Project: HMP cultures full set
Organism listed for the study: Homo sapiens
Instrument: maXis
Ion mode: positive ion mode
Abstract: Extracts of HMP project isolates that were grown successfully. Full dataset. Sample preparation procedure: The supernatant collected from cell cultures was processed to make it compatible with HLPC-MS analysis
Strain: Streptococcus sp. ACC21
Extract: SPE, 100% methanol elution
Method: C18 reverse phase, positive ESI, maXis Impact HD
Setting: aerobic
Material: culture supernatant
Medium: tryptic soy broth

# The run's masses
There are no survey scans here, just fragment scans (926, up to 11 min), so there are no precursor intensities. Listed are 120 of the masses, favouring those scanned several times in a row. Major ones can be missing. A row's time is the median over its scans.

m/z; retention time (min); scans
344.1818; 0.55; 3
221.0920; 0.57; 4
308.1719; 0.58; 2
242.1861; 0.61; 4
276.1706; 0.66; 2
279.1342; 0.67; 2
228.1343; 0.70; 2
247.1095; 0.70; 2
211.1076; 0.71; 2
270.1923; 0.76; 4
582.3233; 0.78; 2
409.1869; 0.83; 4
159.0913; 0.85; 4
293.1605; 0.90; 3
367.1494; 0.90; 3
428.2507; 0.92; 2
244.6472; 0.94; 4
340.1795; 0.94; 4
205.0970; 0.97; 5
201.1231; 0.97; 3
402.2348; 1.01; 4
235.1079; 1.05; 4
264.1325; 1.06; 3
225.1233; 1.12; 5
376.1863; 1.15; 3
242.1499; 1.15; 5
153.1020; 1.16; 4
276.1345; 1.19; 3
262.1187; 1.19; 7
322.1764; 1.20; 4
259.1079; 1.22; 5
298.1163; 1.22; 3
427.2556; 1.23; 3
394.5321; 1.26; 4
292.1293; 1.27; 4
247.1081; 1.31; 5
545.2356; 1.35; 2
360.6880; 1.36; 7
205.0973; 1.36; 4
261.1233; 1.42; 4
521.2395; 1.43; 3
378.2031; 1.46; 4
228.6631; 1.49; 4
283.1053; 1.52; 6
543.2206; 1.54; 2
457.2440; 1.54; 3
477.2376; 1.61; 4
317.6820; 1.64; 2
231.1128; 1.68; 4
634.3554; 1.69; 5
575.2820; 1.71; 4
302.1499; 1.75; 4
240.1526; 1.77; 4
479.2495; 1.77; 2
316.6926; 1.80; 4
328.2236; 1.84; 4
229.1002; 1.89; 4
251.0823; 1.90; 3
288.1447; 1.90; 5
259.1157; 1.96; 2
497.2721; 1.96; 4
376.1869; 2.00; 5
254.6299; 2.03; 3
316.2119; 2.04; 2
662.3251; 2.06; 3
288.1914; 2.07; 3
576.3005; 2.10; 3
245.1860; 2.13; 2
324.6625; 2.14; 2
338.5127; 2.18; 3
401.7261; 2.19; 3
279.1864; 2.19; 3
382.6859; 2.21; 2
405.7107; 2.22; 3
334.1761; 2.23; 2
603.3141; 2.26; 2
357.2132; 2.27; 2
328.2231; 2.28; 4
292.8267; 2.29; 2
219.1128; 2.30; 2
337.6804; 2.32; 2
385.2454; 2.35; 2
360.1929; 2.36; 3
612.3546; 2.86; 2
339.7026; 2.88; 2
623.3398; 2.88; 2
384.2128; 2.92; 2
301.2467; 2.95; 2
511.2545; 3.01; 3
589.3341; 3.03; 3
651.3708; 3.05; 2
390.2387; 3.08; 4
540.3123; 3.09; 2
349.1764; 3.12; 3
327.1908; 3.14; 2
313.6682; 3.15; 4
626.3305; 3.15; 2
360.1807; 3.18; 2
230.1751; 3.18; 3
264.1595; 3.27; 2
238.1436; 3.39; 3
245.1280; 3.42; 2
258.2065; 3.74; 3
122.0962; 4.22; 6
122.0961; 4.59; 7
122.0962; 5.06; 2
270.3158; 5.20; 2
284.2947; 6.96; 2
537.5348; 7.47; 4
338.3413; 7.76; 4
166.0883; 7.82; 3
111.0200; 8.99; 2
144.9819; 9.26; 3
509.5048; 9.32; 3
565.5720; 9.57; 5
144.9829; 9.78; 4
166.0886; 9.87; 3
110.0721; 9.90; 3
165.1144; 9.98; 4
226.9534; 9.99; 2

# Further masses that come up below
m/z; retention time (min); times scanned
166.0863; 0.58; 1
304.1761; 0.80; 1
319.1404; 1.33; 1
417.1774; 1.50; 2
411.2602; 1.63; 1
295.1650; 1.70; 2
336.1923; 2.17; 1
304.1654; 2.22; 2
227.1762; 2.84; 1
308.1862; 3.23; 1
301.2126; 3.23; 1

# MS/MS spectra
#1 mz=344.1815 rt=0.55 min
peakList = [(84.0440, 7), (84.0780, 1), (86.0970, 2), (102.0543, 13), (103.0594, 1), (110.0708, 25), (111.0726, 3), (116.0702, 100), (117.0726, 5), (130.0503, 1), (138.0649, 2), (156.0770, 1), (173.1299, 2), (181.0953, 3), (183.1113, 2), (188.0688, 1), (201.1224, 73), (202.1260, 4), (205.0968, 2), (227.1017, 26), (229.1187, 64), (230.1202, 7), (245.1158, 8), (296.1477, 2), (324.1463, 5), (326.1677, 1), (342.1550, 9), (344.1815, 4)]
Tentatively Val-Glu-Pro, CC(C)C(N)C(=O)NC(CCC(=O)O)C(=O)N1CCCC1C(=O)O or a related isomer (C15H25N3O6, [M+H]+). (p = 0.64).
Annotated peaks:
  84.0440 = C4H6NO+
  102.0543 = C4H8NO2+
  110.0708 = C5H8N3+
  116.0702 = C5H10NO2+
  201.1224 = C9H17N2O3+ loss of C6H9NO3
  227.1017 = C10H15N2O4+ loss of C5H11NO2
  229.1187 = C10H17N2O4+ loss of C5H9NO2
  344.1815 = C15H26N3O6+ (precursor)

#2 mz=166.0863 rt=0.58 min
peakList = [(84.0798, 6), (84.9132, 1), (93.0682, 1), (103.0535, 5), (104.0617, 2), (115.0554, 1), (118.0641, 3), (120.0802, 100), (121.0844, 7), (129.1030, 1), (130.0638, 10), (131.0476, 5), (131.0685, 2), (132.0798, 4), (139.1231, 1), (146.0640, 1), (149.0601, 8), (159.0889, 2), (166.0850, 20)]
[M+H]+ of C9H11NO2, probably Phenylalanine, NC(Cc1ccccc1)C(=O)O. (p = 0.88).
Annotated peaks:
  84.0798 = C5H10N+ loss of C4H2O2
  103.0535 = C8H7+ loss of CH5NO2
  120.0802 = C8H10N+ phenylalanine immonium
  130.0638 = C9H8N+ loss of 2 H2O
  131.0476 = C9H7O+ loss of H2O + NH3
  149.0601 = C9H9O2+ loss of NH3
  166.0850 = C9H12NO2+ (precursor)
Structure candidates for C9H11NO2 [M+H]+, most likely first:
  0.88 Phenylalanine, NC(Cc1ccccc1)C(=O)O
  0.12 none of these

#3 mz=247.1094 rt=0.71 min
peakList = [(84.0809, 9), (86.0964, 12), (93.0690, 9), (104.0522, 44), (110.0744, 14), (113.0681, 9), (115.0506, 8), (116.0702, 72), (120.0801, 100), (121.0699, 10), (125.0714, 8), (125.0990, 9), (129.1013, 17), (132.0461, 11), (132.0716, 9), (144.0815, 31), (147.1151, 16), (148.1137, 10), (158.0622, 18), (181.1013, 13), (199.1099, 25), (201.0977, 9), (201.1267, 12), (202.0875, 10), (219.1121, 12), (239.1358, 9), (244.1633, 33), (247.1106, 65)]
Tentatively Methionylproline, CSCCC(N)C(=O)N1CCCC1C(=O)O or a related isomer (C10H18N2O3S, [M+H]+). This scan alone may not settle the call. (p = 0.62).
Annotated peaks:
  84.0809 = C5H10N+ loss of C5H9NO3S
  86.0964 = C5H12N+ loss of C5H7NO3S
  93.0690 = C7H9+ loss of C3H10N2O3S
  104.0522 = C4H10NS+ loss of C6H9NO3
  115.0506 = C4H7N2O2+ loss of C6H12OS
  116.0702 = C5H10NO2+ loss of C5H9NOS
  120.0801 = C8H10N+
  125.0714 = C6H9N2O+ loss of C4H10O2S
  129.1013 = C6H13N2O+ loss of C4H6O2S
  132.0461 = C5H10NOS+ loss of C5H9NO2
  148.1137 = C7H18NS+ loss of C3HNO3
  158.0622 = C7H12NOS+ loss of C3H7NO2
  202.0875 = C9H16NO2S+ loss of CH3NO
  247.1106 = C10H19N2O3S+ (precursor)

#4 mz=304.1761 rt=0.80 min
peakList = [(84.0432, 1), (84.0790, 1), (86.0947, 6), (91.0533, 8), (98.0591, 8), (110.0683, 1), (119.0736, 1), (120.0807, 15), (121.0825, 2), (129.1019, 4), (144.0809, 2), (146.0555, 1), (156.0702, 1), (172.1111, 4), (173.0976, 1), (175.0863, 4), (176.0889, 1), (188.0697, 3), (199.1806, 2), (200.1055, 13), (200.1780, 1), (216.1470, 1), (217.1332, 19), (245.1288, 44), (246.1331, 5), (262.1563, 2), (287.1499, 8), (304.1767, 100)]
Likely N=C(N)NCCCC1NC(=O)C(Cc2ccccc2)NC1=O or a close isomer (C15H21N5O2, [M+H]+). (p = 0.73).
Annotated peaks:
  91.0533 = C7H7+
  98.0591 = C5H8NO+
  120.0807 = C8H10N+ loss of C7H12N4O2
  129.1019 = C6H13N2O+ loss of C9H9N3O
  144.0809 = C10H10N+ loss of C5H12N4O2
  172.1111 = C12H14N+ loss of C3H8N4O2
  175.0863 = C10H11N2O+ loss of C5H11N3O
  188.0697 = C11H10NO2+ loss of C4H12N4
  200.1055 = C13H14NO+ loss of C2H8N4O
  217.1332 = C13H17N2O+ loss of C2H5N3O
  245.1288 = C14H17N2O2+ loss of CH5N3
  287.1499 = C15H19N4O2+ loss of NH3
  304.1767 = C15H22N5O2+ (precursor)

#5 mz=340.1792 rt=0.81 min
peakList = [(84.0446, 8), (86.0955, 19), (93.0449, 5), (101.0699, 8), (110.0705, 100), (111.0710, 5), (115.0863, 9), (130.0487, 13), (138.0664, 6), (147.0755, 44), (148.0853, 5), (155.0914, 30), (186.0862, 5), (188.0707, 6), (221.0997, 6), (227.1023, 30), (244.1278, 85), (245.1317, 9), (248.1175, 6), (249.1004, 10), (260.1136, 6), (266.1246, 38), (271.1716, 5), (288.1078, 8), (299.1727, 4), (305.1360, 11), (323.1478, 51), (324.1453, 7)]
Tentatively Alogliptin, Cn1c(=O)cc(N2CCCC(N)C2)n(Cc2ccccc2C#N)c1=O or a related isomer (C18H21N5O2, [M+H]+). This scan alone may not settle the call. (p = 0.65).
Annotated peaks:
  84.0446 = C4H6NO+
  86.0955 = C5H12N+
  93.0449 = C5H5N2+
  101.0699 = C4H9N2O+
  110.0705 = C5H8N3+
  115.0863 = C5H11N2O+
  138.0664 = C6H8N3O+
  148.0853 = C8H10N3+ loss of C10H12N2O2
  155.0914 = C6H11N4O+ loss of C12H11NO
  188.0707 = C11H10NO2+ loss of C7H12N4
  248.1175 = C16H14N3+ loss of C2H8N2O2
  249.1004 = C16H13N2O+ loss of C2H9N3O
  260.1136 = C12H14N5O2+ loss of C6H8
  305.1360 = C18H17N4O+ loss of H2O + NH3
  323.1478 = C18H19N4O2+ loss of NH3
  324.1453 = C17H18N5O2+ loss of CH4
Structure candidates for C18H21N5O2 [M+H]+, most likely first:
  0.38 Alogliptin, Cn1c(=O)cc(N2CCCC(N)C2)n(Cc2ccccc2C#N)c1=O
  0.62 none of these

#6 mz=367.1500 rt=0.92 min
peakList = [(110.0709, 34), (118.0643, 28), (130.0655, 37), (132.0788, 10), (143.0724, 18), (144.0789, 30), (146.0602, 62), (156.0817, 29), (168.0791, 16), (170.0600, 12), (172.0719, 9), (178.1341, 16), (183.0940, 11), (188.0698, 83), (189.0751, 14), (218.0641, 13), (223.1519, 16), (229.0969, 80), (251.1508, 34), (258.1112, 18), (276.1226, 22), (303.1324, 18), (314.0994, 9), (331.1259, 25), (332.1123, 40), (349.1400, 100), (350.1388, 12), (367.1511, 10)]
Likely 1-beta-D-Glucopyranosyl-L-tryptophan, NC(Cc1cn(C2OC(CO)C(O)C(O)C2O)c2ccccc12)C(=O)O or a close isomer (C17H22N2O7, [M+H]+). (p = 0.82).
Annotated peaks:
  118.0643 = C8H8N+
  130.0655 = C9H8N+
  143.0724 = C10H9N+•
  144.0789 = C10H10N+
  146.0602 = C9H8NO+
  168.0791 = C12H10N+ loss of C5H13NO7
  170.0600 = C11H8NO+ loss of C6H15NO6
  178.1341 = C12H18O+•
  188.0698 = C11H10NO2+ loss of C6H13NO5
  218.0641 = C8H12NO6+ loss of C9H11NO
  229.0969 = C13H13N2O2+ loss of C4H10O5
  251.1508 = C14H21NO3+•
  258.1112 = C15H16NO3+ loss of C2H7NO4
  276.1226 = C15H18NO4+ loss of C2H5NO3
  303.1324 = C16H19N2O4+ loss of CH2O2 + H2O
  314.0994 = C17H16NO5+ loss of 2 H2O + NH3
  331.1259 = C17H19N2O5+ loss of 2 H2O
  332.1123 = C17H18NO6+ loss of H2O + NH3
  349.1400 = C17H21N2O6+ loss of H2O
  367.1511 = C17H23N2O7+ (precursor)

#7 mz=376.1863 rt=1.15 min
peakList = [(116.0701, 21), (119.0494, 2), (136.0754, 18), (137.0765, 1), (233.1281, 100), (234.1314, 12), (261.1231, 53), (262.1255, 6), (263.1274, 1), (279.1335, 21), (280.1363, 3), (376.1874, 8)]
Likely Pro-Tyr-Pro, O=C(NC(Cc1ccc(O)cc1)C(=O)N1CCCC1C(=O)O)C1CCCN1 or a close isomer (C19H25N3O5, [M+H]+). (p = 0.74).
Annotated peaks:
  116.0701 = C5H10NO2+
  136.0754 = C8H10NO+
  233.1281 = C13H17N2O2+ loss of C6H9NO3
  261.1231 = C14H17N2O3+ loss of C5H9NO2
  279.1335 = C14H19N2O4+ loss of C5H7NO
  376.1874 = C19H26N3O5+ (precursor)

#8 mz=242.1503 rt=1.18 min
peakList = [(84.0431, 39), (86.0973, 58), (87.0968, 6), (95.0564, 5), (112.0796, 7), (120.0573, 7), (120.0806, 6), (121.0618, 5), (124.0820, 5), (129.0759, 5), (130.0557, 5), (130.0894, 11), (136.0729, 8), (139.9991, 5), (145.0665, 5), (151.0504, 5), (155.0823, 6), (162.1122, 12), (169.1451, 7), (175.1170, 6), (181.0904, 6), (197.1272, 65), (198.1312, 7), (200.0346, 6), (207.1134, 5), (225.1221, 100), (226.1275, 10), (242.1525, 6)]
Tentatively CC(C)CC1NC(=O)C(CCC(N)=O)NC1=O or a related isomer (C11H19N3O3, [M+H]+). (p = 0.64).
Annotated peaks:
  84.0431 = C4H6NO+ loss of C7H14N2O2
  86.0973 = C5H12N+ loss of C6H8N2O3
  120.0806 = C8H10N+ loss of C3H10N2O3
  162.1122 = C7H16NO3+ loss of C4H4N2
  197.1272 = C10H17N2O2+ loss of CH3NO
  207.1134 = C11H15N2O2+ loss of H2O + NH3
  225.1221 = C11H17N2O3+ loss of NH3

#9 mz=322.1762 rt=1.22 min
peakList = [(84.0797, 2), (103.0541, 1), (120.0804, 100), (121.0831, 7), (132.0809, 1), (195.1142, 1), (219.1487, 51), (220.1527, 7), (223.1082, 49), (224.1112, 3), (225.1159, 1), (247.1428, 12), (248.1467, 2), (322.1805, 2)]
Likely Val-Phe-Gly, CC(C)C(N)C(=O)NC(Cc1ccccc1)C(=O)NCC(=O)O or a close isomer (C16H23N3O4, [M+H]+). (p = 0.79).
Annotated peaks:
  120.0804 = C8H10N+
  219.1487 = C13H19N2O+ loss of C3H5NO3
  223.1082 = C11H15N2O3+ loss of C5H9NO
  247.1428 = C14H19N2O2+ loss of C2H5NO2

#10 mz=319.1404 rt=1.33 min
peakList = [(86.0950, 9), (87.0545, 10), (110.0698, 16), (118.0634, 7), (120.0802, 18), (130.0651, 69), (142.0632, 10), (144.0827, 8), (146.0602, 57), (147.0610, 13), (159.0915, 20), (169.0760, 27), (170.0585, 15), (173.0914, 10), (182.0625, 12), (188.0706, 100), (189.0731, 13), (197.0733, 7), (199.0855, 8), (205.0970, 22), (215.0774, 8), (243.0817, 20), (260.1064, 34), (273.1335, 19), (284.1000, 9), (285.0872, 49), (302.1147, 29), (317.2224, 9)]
Likely Asn-Trp, NC(=O)CC(N)C(=O)NC(Cc1c[nH]c2ccccc12)C(=O)O or a close isomer (C15H18N4O4, [M+H]+). (p = 0.71).
Annotated peaks:
  86.0950 = C5H12N+
  87.0545 = C3H7N2O+
  110.0698 = C5H8N3+
  118.0634 = C8H8N+
  120.0802 = C8H10N+ loss of C7H9N3O4
  130.0651 = C9H8N+ loss of C6H11N3O4
  146.0602 = C9H8NO+ loss of C6H11N3O3
  159.0915 = C10H11N2+ loss of C5H8N2O4
  169.0760 = C11H9N2+ loss of C4H10N2O4
  170.0585 = C11H8NO+ loss of C4H11N3O3
  173.0914 = C7H13N2O3+ loss of C8H6N2O
  188.0706 = C11H10NO2+ loss of C4H9N3O2
  199.0855 = C12H11N2O+ loss of C3H8N2O3
  205.0970 = C11H13N2O2+ loss of C4H6N2O2
  215.0774 = C7H11N4O4+ loss of C8H8
  273.1335 = C14H17N4O2+ loss of CH2O2
  284.1000 = C15H14N3O3+ loss of H2O + NH3

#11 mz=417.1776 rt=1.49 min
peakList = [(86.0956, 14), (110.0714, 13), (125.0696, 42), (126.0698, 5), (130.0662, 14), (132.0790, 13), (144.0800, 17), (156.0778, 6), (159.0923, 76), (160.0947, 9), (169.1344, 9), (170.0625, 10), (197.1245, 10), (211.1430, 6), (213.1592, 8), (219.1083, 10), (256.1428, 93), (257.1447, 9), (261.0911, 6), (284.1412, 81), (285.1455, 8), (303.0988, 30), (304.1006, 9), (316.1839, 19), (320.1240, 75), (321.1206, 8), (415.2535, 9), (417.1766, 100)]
Likely O=C(O)CC(NC(=O)C(Cc1c[nH]c2ccccc12)NC(=O)C1CCCN1)C(=O)O or a close isomer (C20H24N4O6, [M+H]+). (p = 0.77).
Annotated peaks:
  86.0956 = C5H12N+
  110.0714 = C5H8N3+
  125.0696 = C6H9N2O+
  132.0790 = C9H10N+
  144.0800 = C10H10N+
  197.1245 = C5H17N4O4+
  211.1430 = C11H19N2O2+
  219.1083 = C7H15N4O4+ loss of C13H10O2
  256.1428 = C15H18N3O+ loss of C5H7NO5
  261.0911 = C18H13O2+
  284.1412 = C18H20O3+•
  303.0988 = C18H13N3O2+•
  320.1240 = C15H18N3O5+ loss of C5H7NO
  321.1206 = C19H17N2O3+
  417.1766 = C20H25N4O6+ (precursor)

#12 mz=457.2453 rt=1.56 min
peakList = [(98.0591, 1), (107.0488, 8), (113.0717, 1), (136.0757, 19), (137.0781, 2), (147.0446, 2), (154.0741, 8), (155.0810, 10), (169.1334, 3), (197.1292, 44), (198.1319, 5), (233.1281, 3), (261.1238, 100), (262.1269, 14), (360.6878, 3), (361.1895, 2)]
Tentatively Mabetailiamide, CC(C)C1NC(=O)C2CCCN2C(=O)C(Cc2ccc(O)cc2)NC(=O)C2CCCN2C1=O or a related isomer (C24H32N4O5, [M+H]+). (p = 0.60). Likely class: Carboxylic acids and derivatives.
Annotated peaks:
  107.0488 = C7H7O+
  136.0757 = C8H10NO+
  155.0810 = C7H11N2O2+
  261.1238 = C14H17N2O3+ loss of C10H16N2O2

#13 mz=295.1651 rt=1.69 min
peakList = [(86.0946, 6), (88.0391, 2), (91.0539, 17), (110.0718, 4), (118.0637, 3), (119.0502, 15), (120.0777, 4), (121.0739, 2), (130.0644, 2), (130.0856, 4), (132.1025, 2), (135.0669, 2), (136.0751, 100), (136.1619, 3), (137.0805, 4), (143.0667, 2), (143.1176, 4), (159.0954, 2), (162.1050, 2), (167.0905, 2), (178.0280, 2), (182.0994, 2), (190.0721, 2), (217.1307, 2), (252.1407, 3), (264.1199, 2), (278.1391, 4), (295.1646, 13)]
[M+H]+ of C15H22N2O4. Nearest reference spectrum H-Tyr-Leu-OH, O=C(O)C(CC(C)C)NC(=O)C(N)Cc1ccc(O)cc1; the fit is partial, so an isomer is as likely. Could also be H-Tyr-Ile-OH (CCC(C)C(NC(=O)C(N)Cc1ccc(O)cc1)C(=O)O).
Annotated peaks:
  91.0539 = C7H7+
  130.0856 = C6H12NO2+ loss of C9H11NO2
  132.1025 = C6H14NO2+ loss of C9H9NO2
  136.0751 = C8H10NO+ loss of C7H13NO3
  278.1391 = C15H20NO4+ loss of NH3
  295.1646 = C15H23N2O4+ (precursor)

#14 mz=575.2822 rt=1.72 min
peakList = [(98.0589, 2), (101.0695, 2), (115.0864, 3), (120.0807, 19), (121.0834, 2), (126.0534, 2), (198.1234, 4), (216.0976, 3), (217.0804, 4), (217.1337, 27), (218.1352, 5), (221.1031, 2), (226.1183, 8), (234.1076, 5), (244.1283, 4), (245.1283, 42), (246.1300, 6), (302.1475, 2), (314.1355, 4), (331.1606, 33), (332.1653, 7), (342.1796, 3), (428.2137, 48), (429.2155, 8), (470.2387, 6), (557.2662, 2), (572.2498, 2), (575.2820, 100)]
Likely NC(=O)CCC(NC(=O)C1CCCN1C(=O)C1CCCN1C(=O)C(N)Cc1ccccc1)C(=O)NC(CO)C(=O)O or a close isomer (C27H38N6O8, [M+H]+). (p = 0.76).
Annotated peaks:
  115.0864 = C5H11N2O+
  120.0807 = C8H10N+
  126.0534 = C6H8NO2+
  198.1234 = C9H16N3O2+
  216.0976 = C8H14N3O4+
  217.0804 = C8H13N2O5+
  217.1337 = C13H17N2O+
  221.1031 = C10H13N4O2+
  226.1183 = C10H16N3O3+
  234.1076 = C8H16N3O5+
  244.1283 = C10H18N3O4+
  245.1283 = C14H17N2O2+
  302.1475 = C16H20N3O3+
  331.1606 = C13H23N4O6+
  342.1796 = C19H24N3O3+
  470.2387 = C24H32N5O5+ loss of C3H7NO3
  557.2662 = C27H37N6O7+ loss of H2O
  575.2820 = C27H39N6O8+ (precursor)

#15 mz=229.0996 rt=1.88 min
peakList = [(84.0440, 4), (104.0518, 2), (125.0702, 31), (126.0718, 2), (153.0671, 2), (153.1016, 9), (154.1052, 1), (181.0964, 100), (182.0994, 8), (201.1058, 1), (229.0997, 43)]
Tentatively cyclo(methionylpropyl), CSCCC1NC(=O)C2CCCN2C1=O or a related isomer (C10H16N2O2S, [M+H]+). (p = 0.60).
Annotated peaks:
  125.0702 = C6H9N2O+ loss of C4H8OS
  153.1016 = C8H13N2O+ loss of C2H4OS
  181.0964 = C9H13N2O2+ loss of CH4S
  229.0997 = C10H17N2O2S+ (precursor)

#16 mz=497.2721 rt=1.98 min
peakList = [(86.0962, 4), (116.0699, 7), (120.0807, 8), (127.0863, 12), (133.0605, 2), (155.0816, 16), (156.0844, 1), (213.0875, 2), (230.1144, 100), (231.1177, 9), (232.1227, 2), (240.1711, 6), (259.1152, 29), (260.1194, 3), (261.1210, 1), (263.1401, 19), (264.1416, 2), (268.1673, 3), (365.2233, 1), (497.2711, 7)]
Tentatively CCC(C)C(NC(=O)C1CCCN1C(=O)CN)C(=O)N1CCCC1C(=O)NC(CC(N)=O)C(=O)O or a related isomer (C22H36N6O7, [M+H]+). (p = 0.51).
Annotated peaks:
  116.0699 = C5H10NO2+
  120.0807 = C8H10N+
  127.0863 = C6H11N2O+
  155.0816 = C7H11N2O2+
  497.2711 = C22H37N6O7+ (precursor)
Structure candidates for C22H36N6O7 [M+H]+, most likely first:
  0.23 CCC(C)C(NC(=O)C1CCCN1C(=O)CN)C(=O)N1CCCC1C(=O)NC(CC(N)=O)C(=O)O
  0.04 CCC(C)C(NC(=O)CNC(=O)C1CCCN1)C(=O)N1CCCC1C(=O)NC(CC(N)=O)C(=O)O (in silico)
  0.03 CC(C)CC(NC(=O)C1CCCN1C(=O)CN)C(=O)N1CCCC1C(=O)NC(CC(N)=O)C(=O)O (in silico)
  0.70 none of these

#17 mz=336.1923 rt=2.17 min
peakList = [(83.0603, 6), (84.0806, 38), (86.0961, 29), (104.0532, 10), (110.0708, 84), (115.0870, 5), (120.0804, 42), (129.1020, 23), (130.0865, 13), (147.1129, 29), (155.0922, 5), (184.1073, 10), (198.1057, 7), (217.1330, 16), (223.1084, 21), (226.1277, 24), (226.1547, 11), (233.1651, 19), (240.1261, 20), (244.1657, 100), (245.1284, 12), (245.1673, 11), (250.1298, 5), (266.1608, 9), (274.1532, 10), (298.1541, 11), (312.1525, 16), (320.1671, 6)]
Tentatively Leu-Phe-Gly, CC(C)CC(N)C(=O)NC(Cc1ccccc1)C(=O)NCC(=O)O or a related isomer (C17H25N3O4, [M+H]+). This scan alone may not settle the call. (p = 0.52).
Annotated peaks:
  83.0603 = C4H7N2+
  84.0806 = C5H10N+
  86.0961 = C5H12N+
  110.0708 = C5H8N3+
  115.0870 = C5H11N2O+
  120.0804 = C8H10N+
  129.1020 = C6H13N2O+
  130.0865 = C6H12NO2+
  147.1129 = C6H15N2O2+ loss of C11H11NO2
  184.1073 = C8H14N3O2+ loss of C9H12O2
  217.1330 = C13H17N2O+ loss of C4H9NO3
  223.1084 = C11H15N2O3+ loss of C6H11NO
  226.1547 = C11H20N3O2+ loss of C6H6O2
  233.1651 = C14H21N2O+ loss of C3H5NO3
  240.1261 = C15H16N2O+•
  245.1284 = C14H17N2O2+ loss of C3H9NO2
  274.1532 = C15H20N3O2+ loss of C2H6O2
Structure candidates for C17H25N3O4 [M+H]+, most likely first:
  0.34 Leu-Phe-Gly, CC(C)CC(N)C(=O)NC(Cc1ccccc1)C(=O)NCC(=O)O
  0.06 Ile-Phe-Gly, CCC(C)C(N)C(=O)NC(Cc1ccccc1)C(=O)NCC(=O)O
  0.60 none of these

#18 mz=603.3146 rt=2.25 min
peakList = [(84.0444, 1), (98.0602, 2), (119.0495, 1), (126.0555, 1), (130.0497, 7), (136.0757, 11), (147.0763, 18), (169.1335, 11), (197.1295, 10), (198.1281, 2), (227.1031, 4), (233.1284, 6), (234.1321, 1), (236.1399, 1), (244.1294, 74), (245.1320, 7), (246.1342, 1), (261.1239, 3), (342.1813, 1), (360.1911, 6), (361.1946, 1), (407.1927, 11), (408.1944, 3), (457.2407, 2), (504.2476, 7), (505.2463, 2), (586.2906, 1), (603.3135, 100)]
Likely CC(C)C(N)C(=O)N1CCCC1C(=O)NC(Cc1ccc(O)cc1)C(=O)N1CCCC1C(=O)NC(CCC(N)=O)C(=O)O or a close isomer (C29H42N6O8, [M+H]+). (p = 0.77).
Annotated peaks:
  130.0497 = C5H8NO3+
  136.0757 = C8H10NO+
  147.0763 = C5H11N2O3+
  169.1335 = C9H17N2O+
  233.1284 = C13H17N2O2+
  360.1911 = C19H26N3O4+
  603.3135 = C29H43N6O8+ (precursor)

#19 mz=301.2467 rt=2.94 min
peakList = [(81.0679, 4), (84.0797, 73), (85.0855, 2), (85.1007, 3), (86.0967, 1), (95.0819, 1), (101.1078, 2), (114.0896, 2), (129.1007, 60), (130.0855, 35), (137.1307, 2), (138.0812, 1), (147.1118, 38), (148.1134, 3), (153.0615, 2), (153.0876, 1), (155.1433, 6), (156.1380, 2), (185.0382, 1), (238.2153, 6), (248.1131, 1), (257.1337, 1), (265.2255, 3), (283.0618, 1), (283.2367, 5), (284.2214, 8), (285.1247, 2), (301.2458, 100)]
[M+H]+ of C16H32N2O3; best candidate, uncertain: Lys-C10:0, CCCCCCCCCC(=O)NC(CCCCN)C(=O)O. (p = 0.64).
Annotated peaks:
  84.0797 = C5H10N+
  85.1007 = C6H13+
  129.1007 = C6H13N2O+ loss of C10H20O2
  130.0855 = C6H12NO2+ loss of C10H21NO
  147.1118 = C6H15N2O2+ loss of C10H18O
  155.1433 = C10H19O+ loss of C6H14N2O2
  238.2153 = C15H28NO+ loss of CH5NO2
  283.2367 = C16H31N2O2+ loss of H2O
  284.2214 = C16H30NO3+ loss of NH3
  301.2458 = C16H33N2O3+ (precursor)
Structure candidates for C16H32N2O3 [M+H]+, most likely first:
  0.64 Lys-C10:0, CCCCCCCCCC(=O)NC(CCCCN)C(=O)O
  0.36 none of these

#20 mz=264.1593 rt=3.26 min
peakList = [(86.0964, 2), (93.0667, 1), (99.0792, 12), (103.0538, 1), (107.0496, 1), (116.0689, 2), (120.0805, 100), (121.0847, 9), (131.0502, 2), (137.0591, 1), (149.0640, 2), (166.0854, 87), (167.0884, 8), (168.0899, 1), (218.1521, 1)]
Putatively Phe-C6:0 (C15H21NO3, [M+H]+): CCCCCC(=O)NC(Cc1ccccc1)C(=O)O.
Annotated peaks:
  99.0792 = C6H11O+ (*C(=O)CCCCC)
  103.0538 = C8H7+ loss of C7H15NO3
  120.0805 = C8H10N+ phenylalanine immonium
  166.0854 = C9H12NO2+ (*NC(Cc1ccccc1)C(=O)O)
  218.1521 = C14H20NO+ loss of CH2O2

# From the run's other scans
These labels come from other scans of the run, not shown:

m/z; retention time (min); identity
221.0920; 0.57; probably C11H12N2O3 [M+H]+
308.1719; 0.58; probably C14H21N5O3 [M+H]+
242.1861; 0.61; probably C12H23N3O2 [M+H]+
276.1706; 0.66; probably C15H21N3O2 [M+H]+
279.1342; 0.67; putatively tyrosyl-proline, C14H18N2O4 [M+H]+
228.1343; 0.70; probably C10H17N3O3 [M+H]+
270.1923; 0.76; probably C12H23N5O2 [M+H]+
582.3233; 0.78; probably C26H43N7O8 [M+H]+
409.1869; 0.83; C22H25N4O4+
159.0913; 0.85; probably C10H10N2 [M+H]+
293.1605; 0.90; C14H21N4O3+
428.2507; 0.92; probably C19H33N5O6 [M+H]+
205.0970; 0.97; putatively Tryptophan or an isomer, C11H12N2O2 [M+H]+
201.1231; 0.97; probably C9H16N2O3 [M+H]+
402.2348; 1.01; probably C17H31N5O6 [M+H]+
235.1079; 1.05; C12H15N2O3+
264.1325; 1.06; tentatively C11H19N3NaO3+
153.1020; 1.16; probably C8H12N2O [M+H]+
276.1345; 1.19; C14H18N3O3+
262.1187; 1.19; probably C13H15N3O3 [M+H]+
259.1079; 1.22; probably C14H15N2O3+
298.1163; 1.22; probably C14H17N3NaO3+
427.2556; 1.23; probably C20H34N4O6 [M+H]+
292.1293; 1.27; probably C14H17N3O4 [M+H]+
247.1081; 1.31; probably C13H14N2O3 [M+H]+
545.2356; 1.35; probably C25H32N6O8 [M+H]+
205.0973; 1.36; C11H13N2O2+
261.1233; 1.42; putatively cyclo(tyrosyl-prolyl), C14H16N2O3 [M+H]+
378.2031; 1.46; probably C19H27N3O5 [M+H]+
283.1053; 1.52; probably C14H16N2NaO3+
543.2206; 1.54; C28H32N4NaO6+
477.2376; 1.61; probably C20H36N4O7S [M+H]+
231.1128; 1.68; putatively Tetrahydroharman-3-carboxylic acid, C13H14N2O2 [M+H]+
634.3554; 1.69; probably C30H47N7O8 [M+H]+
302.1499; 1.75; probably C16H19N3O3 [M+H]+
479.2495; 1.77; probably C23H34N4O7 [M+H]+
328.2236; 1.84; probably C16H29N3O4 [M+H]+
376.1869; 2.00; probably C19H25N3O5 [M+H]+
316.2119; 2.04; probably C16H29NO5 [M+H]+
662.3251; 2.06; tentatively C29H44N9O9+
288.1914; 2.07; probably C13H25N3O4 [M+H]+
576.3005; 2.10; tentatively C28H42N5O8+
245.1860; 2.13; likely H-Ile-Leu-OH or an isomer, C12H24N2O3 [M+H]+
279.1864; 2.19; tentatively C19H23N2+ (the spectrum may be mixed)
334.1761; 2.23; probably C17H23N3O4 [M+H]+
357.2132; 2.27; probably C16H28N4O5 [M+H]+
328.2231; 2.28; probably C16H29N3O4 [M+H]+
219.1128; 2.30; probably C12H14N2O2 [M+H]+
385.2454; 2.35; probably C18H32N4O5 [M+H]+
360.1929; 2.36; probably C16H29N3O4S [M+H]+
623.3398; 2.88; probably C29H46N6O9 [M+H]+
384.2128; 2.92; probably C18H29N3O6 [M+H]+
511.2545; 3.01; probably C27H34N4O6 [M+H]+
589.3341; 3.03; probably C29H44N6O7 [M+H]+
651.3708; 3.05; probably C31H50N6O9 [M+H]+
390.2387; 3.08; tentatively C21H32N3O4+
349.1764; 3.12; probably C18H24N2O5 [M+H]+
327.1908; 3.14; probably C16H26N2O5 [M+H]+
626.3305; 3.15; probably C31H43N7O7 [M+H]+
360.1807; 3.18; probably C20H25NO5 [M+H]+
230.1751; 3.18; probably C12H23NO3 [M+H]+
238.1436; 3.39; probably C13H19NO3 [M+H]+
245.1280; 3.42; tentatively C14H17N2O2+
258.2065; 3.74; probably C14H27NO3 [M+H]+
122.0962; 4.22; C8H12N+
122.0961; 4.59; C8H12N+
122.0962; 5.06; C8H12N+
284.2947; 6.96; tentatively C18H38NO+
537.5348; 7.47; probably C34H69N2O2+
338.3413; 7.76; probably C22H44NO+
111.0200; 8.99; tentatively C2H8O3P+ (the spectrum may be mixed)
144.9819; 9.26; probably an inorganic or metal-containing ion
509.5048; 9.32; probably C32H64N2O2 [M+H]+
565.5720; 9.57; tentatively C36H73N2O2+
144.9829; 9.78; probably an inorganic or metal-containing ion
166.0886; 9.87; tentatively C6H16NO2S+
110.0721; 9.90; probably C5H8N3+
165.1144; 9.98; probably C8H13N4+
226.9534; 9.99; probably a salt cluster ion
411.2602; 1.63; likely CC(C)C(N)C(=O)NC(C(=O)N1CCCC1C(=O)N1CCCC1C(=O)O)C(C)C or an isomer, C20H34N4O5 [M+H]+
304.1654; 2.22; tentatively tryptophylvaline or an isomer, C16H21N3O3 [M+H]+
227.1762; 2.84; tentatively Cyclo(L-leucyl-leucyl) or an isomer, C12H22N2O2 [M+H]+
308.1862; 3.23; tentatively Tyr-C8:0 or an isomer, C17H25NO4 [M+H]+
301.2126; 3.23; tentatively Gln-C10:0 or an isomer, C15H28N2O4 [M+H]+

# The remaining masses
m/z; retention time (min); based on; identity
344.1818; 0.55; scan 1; tentatively Val-Glu-Pro or an isomer, C15H25N3O6 [M+H]+
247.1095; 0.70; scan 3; tentatively Methionylproline or an isomer, C10H18N2O3S [M+H]+
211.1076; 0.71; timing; probably [M+H-NH3]+ of the molecule that gives 228.1343 (C10H17N3O3)
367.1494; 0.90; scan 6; likely 1-beta-D-Glucopyranosyl-L-tryptophan or an isomer, C17H22N2O7 [M+H]+
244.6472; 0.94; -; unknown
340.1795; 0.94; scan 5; tentatively Alogliptin or an isomer, C18H21N5O2 [M+H]+
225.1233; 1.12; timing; probably [M+H-NH3]+ of the molecule that gives 242.1499 (tentatively CC(C)CC1NC(=O)C(CCC(N)=O)NC1=O or an isomer)
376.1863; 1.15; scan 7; likely Pro-Tyr-Pro or an isomer, C19H25N3O5 [M+H]+
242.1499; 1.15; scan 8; tentatively CC(C)CC1NC(=O)C(CCC(N)=O)NC1=O or an isomer, C11H19N3O3 [M+H]+
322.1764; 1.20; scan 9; likely Val-Phe-Gly or an isomer, C16H23N3O4 [M+H]+
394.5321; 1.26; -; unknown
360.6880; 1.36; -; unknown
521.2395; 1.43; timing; probably [2M+H]+ of the molecule that gives 261.1233 (putatively cyclo(tyrosyl-prolyl))
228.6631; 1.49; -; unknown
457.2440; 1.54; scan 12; tentatively Mabetailiamide or an isomer, C24H32N4O5 [M+H]+
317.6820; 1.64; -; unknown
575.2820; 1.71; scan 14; likely NC(=O)CCC(NC(=O)C1CCCN1C(=O)C1CCCN1C(=O)C(N)Cc1ccccc1)C(=O)NC(CO)C(=O)O or an isomer, C27H38N6O8 [M+H]+
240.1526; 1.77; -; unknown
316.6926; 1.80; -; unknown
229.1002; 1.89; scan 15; tentatively cyclo(methionylpropyl) or an isomer, C10H16N2O2S [M+H]+
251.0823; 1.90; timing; probably [M+Na]+ of the molecule that gives 229.1002 (tentatively cyclo(methionylpropyl) or an isomer)
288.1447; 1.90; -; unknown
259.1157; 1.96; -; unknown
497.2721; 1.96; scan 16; tentatively CCC(C)C(NC(=O)C1CCCN1C(=O)CN)C(=O)N1CCCC1C(=O)NC(CC(N)=O)C(=O)O or an isomer, C22H36N6O7 [M+H]+
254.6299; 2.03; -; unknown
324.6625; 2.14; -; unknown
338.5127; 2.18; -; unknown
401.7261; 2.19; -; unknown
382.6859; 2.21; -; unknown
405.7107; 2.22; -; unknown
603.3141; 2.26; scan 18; likely CC(C)C(N)C(=O)N1CCCC1C(=O)NC(Cc1ccc(O)cc1)C(=O)N1CCCC1C(=O)NC(CCC(N)=O)C(=O)O or an isomer, C29H42N6O8 [M+H]+
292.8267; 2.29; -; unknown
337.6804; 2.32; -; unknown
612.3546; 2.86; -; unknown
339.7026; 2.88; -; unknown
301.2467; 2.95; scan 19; tentatively Lys-C10:0, C16H32N2O3 [M+H]+
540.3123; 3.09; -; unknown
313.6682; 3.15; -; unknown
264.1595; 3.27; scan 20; putatively Phe-C6:0, C15H21NO3 [M+H]+
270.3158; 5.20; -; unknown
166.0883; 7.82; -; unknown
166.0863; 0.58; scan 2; likely Phenylalanine, C9H11NO2 [M+H]+
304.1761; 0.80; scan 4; likely N=C(N)NCCCC1NC(=O)C(Cc2ccccc2)NC1=O or an isomer, C15H21N5O2 [M+H]+
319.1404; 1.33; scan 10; likely Asn-Trp or an isomer, C15H18N4O4 [M+H]+
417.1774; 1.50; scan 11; likely O=C(O)CC(NC(=O)C(Cc1c[nH]c2ccccc12)NC(=O)C1CCCN1)C(=O)O or an isomer, C20H24N4O6 [M+H]+
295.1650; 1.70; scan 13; tentatively H-Tyr-Leu-OH or an isomer, C15H22N2O4 [M+H]+
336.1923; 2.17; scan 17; tentatively Leu-Phe-Gly or an isomer, C17H25N3O4 [M+H]+

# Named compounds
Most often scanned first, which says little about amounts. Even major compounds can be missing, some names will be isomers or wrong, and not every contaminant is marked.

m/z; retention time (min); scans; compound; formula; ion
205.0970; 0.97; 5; putatively Tryptophan or an isomer; C11H12N2O2; [M+H]+
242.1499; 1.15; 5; tentatively CC(C)CC1NC(=O)C(CCC(N)=O)NC1=O or an isomer; C11H19N3O3; [M+H]+
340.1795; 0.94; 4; tentatively Alogliptin or an isomer; C18H21N5O2; [M+H]+
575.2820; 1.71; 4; likely NC(=O)CCC(NC(=O)C1CCCN1C(=O)C1CCCN1C(=O)C(N)Cc1ccccc1)C(=O)NC(CO)C(=O)O or an isomer; C27H38N6O8; [M+H]+
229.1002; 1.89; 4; tentatively cyclo(methionylpropyl) or an isomer; C10H16N2O2S; [M+H]+
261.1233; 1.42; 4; putatively cyclo(tyrosyl-prolyl); C14H16N2O3; [M+H]+
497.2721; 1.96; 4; tentatively CCC(C)C(NC(=O)C1CCCN1C(=O)CN)C(=O)N1CCCC1C(=O)NC(CC(N)=O)C(=O)O or an isomer; C22H36N6O7; [M+H]+
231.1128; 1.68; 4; putatively Tetrahydroharman-3-carboxylic acid; C13H14N2O2; [M+H]+
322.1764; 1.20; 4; likely Val-Phe-Gly or an isomer; C16H23N3O4; [M+H]+
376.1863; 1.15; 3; likely Pro-Tyr-Pro or an isomer; C19H25N3O5; [M+H]+
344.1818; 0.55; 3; tentatively Val-Glu-Pro or an isomer; C15H25N3O6; [M+H]+
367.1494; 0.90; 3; likely 1-beta-D-Glucopyranosyl-L-tryptophan or an isomer; C17H22N2O7; [M+H]+
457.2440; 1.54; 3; tentatively Mabetailiamide or an isomer; C24H32N4O5; [M+H]+
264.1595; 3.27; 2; putatively Phe-C6:0; C15H21NO3; [M+H]+
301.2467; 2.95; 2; tentatively Lys-C10:0; C16H32N2O3; [M+H]+
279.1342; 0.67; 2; putatively tyrosyl-proline; C14H18N2O4; [M+H]+
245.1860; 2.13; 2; likely H-Ile-Leu-OH or an isomer; C12H24N2O3; [M+H]+
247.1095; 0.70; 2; tentatively Methionylproline or an isomer; C10H18N2O3S; [M+H]+
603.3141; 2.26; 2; likely CC(C)C(N)C(=O)N1CCCC1C(=O)NC(Cc1ccc(O)cc1)C(=O)N1CCCC1C(=O)NC(CCC(N)=O)C(=O)O or an isomer; C29H42N6O8; [M+H]+
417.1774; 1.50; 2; likely O=C(O)CC(NC(=O)C(Cc1c[nH]c2ccccc12)NC(=O)C1CCCN1)C(=O)O or an isomer; C20H24N4O6; [M+H]+
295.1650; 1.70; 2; tentatively H-Tyr-Leu-OH or an isomer; C15H22N2O4; [M+H]+
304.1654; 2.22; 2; tentatively tryptophylvaline or an isomer; C16H21N3O3; [M+H]+
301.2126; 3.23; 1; tentatively Gln-C10:0 or an isomer; C15H28N2O4; [M+H]+
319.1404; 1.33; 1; likely Asn-Trp or an isomer; C15H18N4O4; [M+H]+
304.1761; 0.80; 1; likely N=C(N)NCCCC1NC(=O)C(Cc2ccccc2)NC1=O or an isomer; C15H21N5O2; [M+H]+
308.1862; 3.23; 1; tentatively Tyr-C8:0 or an isomer; C17H25NO4; [M+H]+
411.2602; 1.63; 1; likely CC(C)C(N)C(=O)NC(C(=O)N1CCCC1C(=O)N1CCCC1C(=O)O)C(C)C or an isomer; C20H34N4O5; [M+H]+
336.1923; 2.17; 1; tentatively Leu-Phe-Gly or an isomer; C17H25N3O4; [M+H]+
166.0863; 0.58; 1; likely Phenylalanine; C9H11NO2; [M+H]+
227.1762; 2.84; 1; tentatively Cyclo(L-leucyl-leucyl) or an isomer; C12H22N2O2; [M+H]+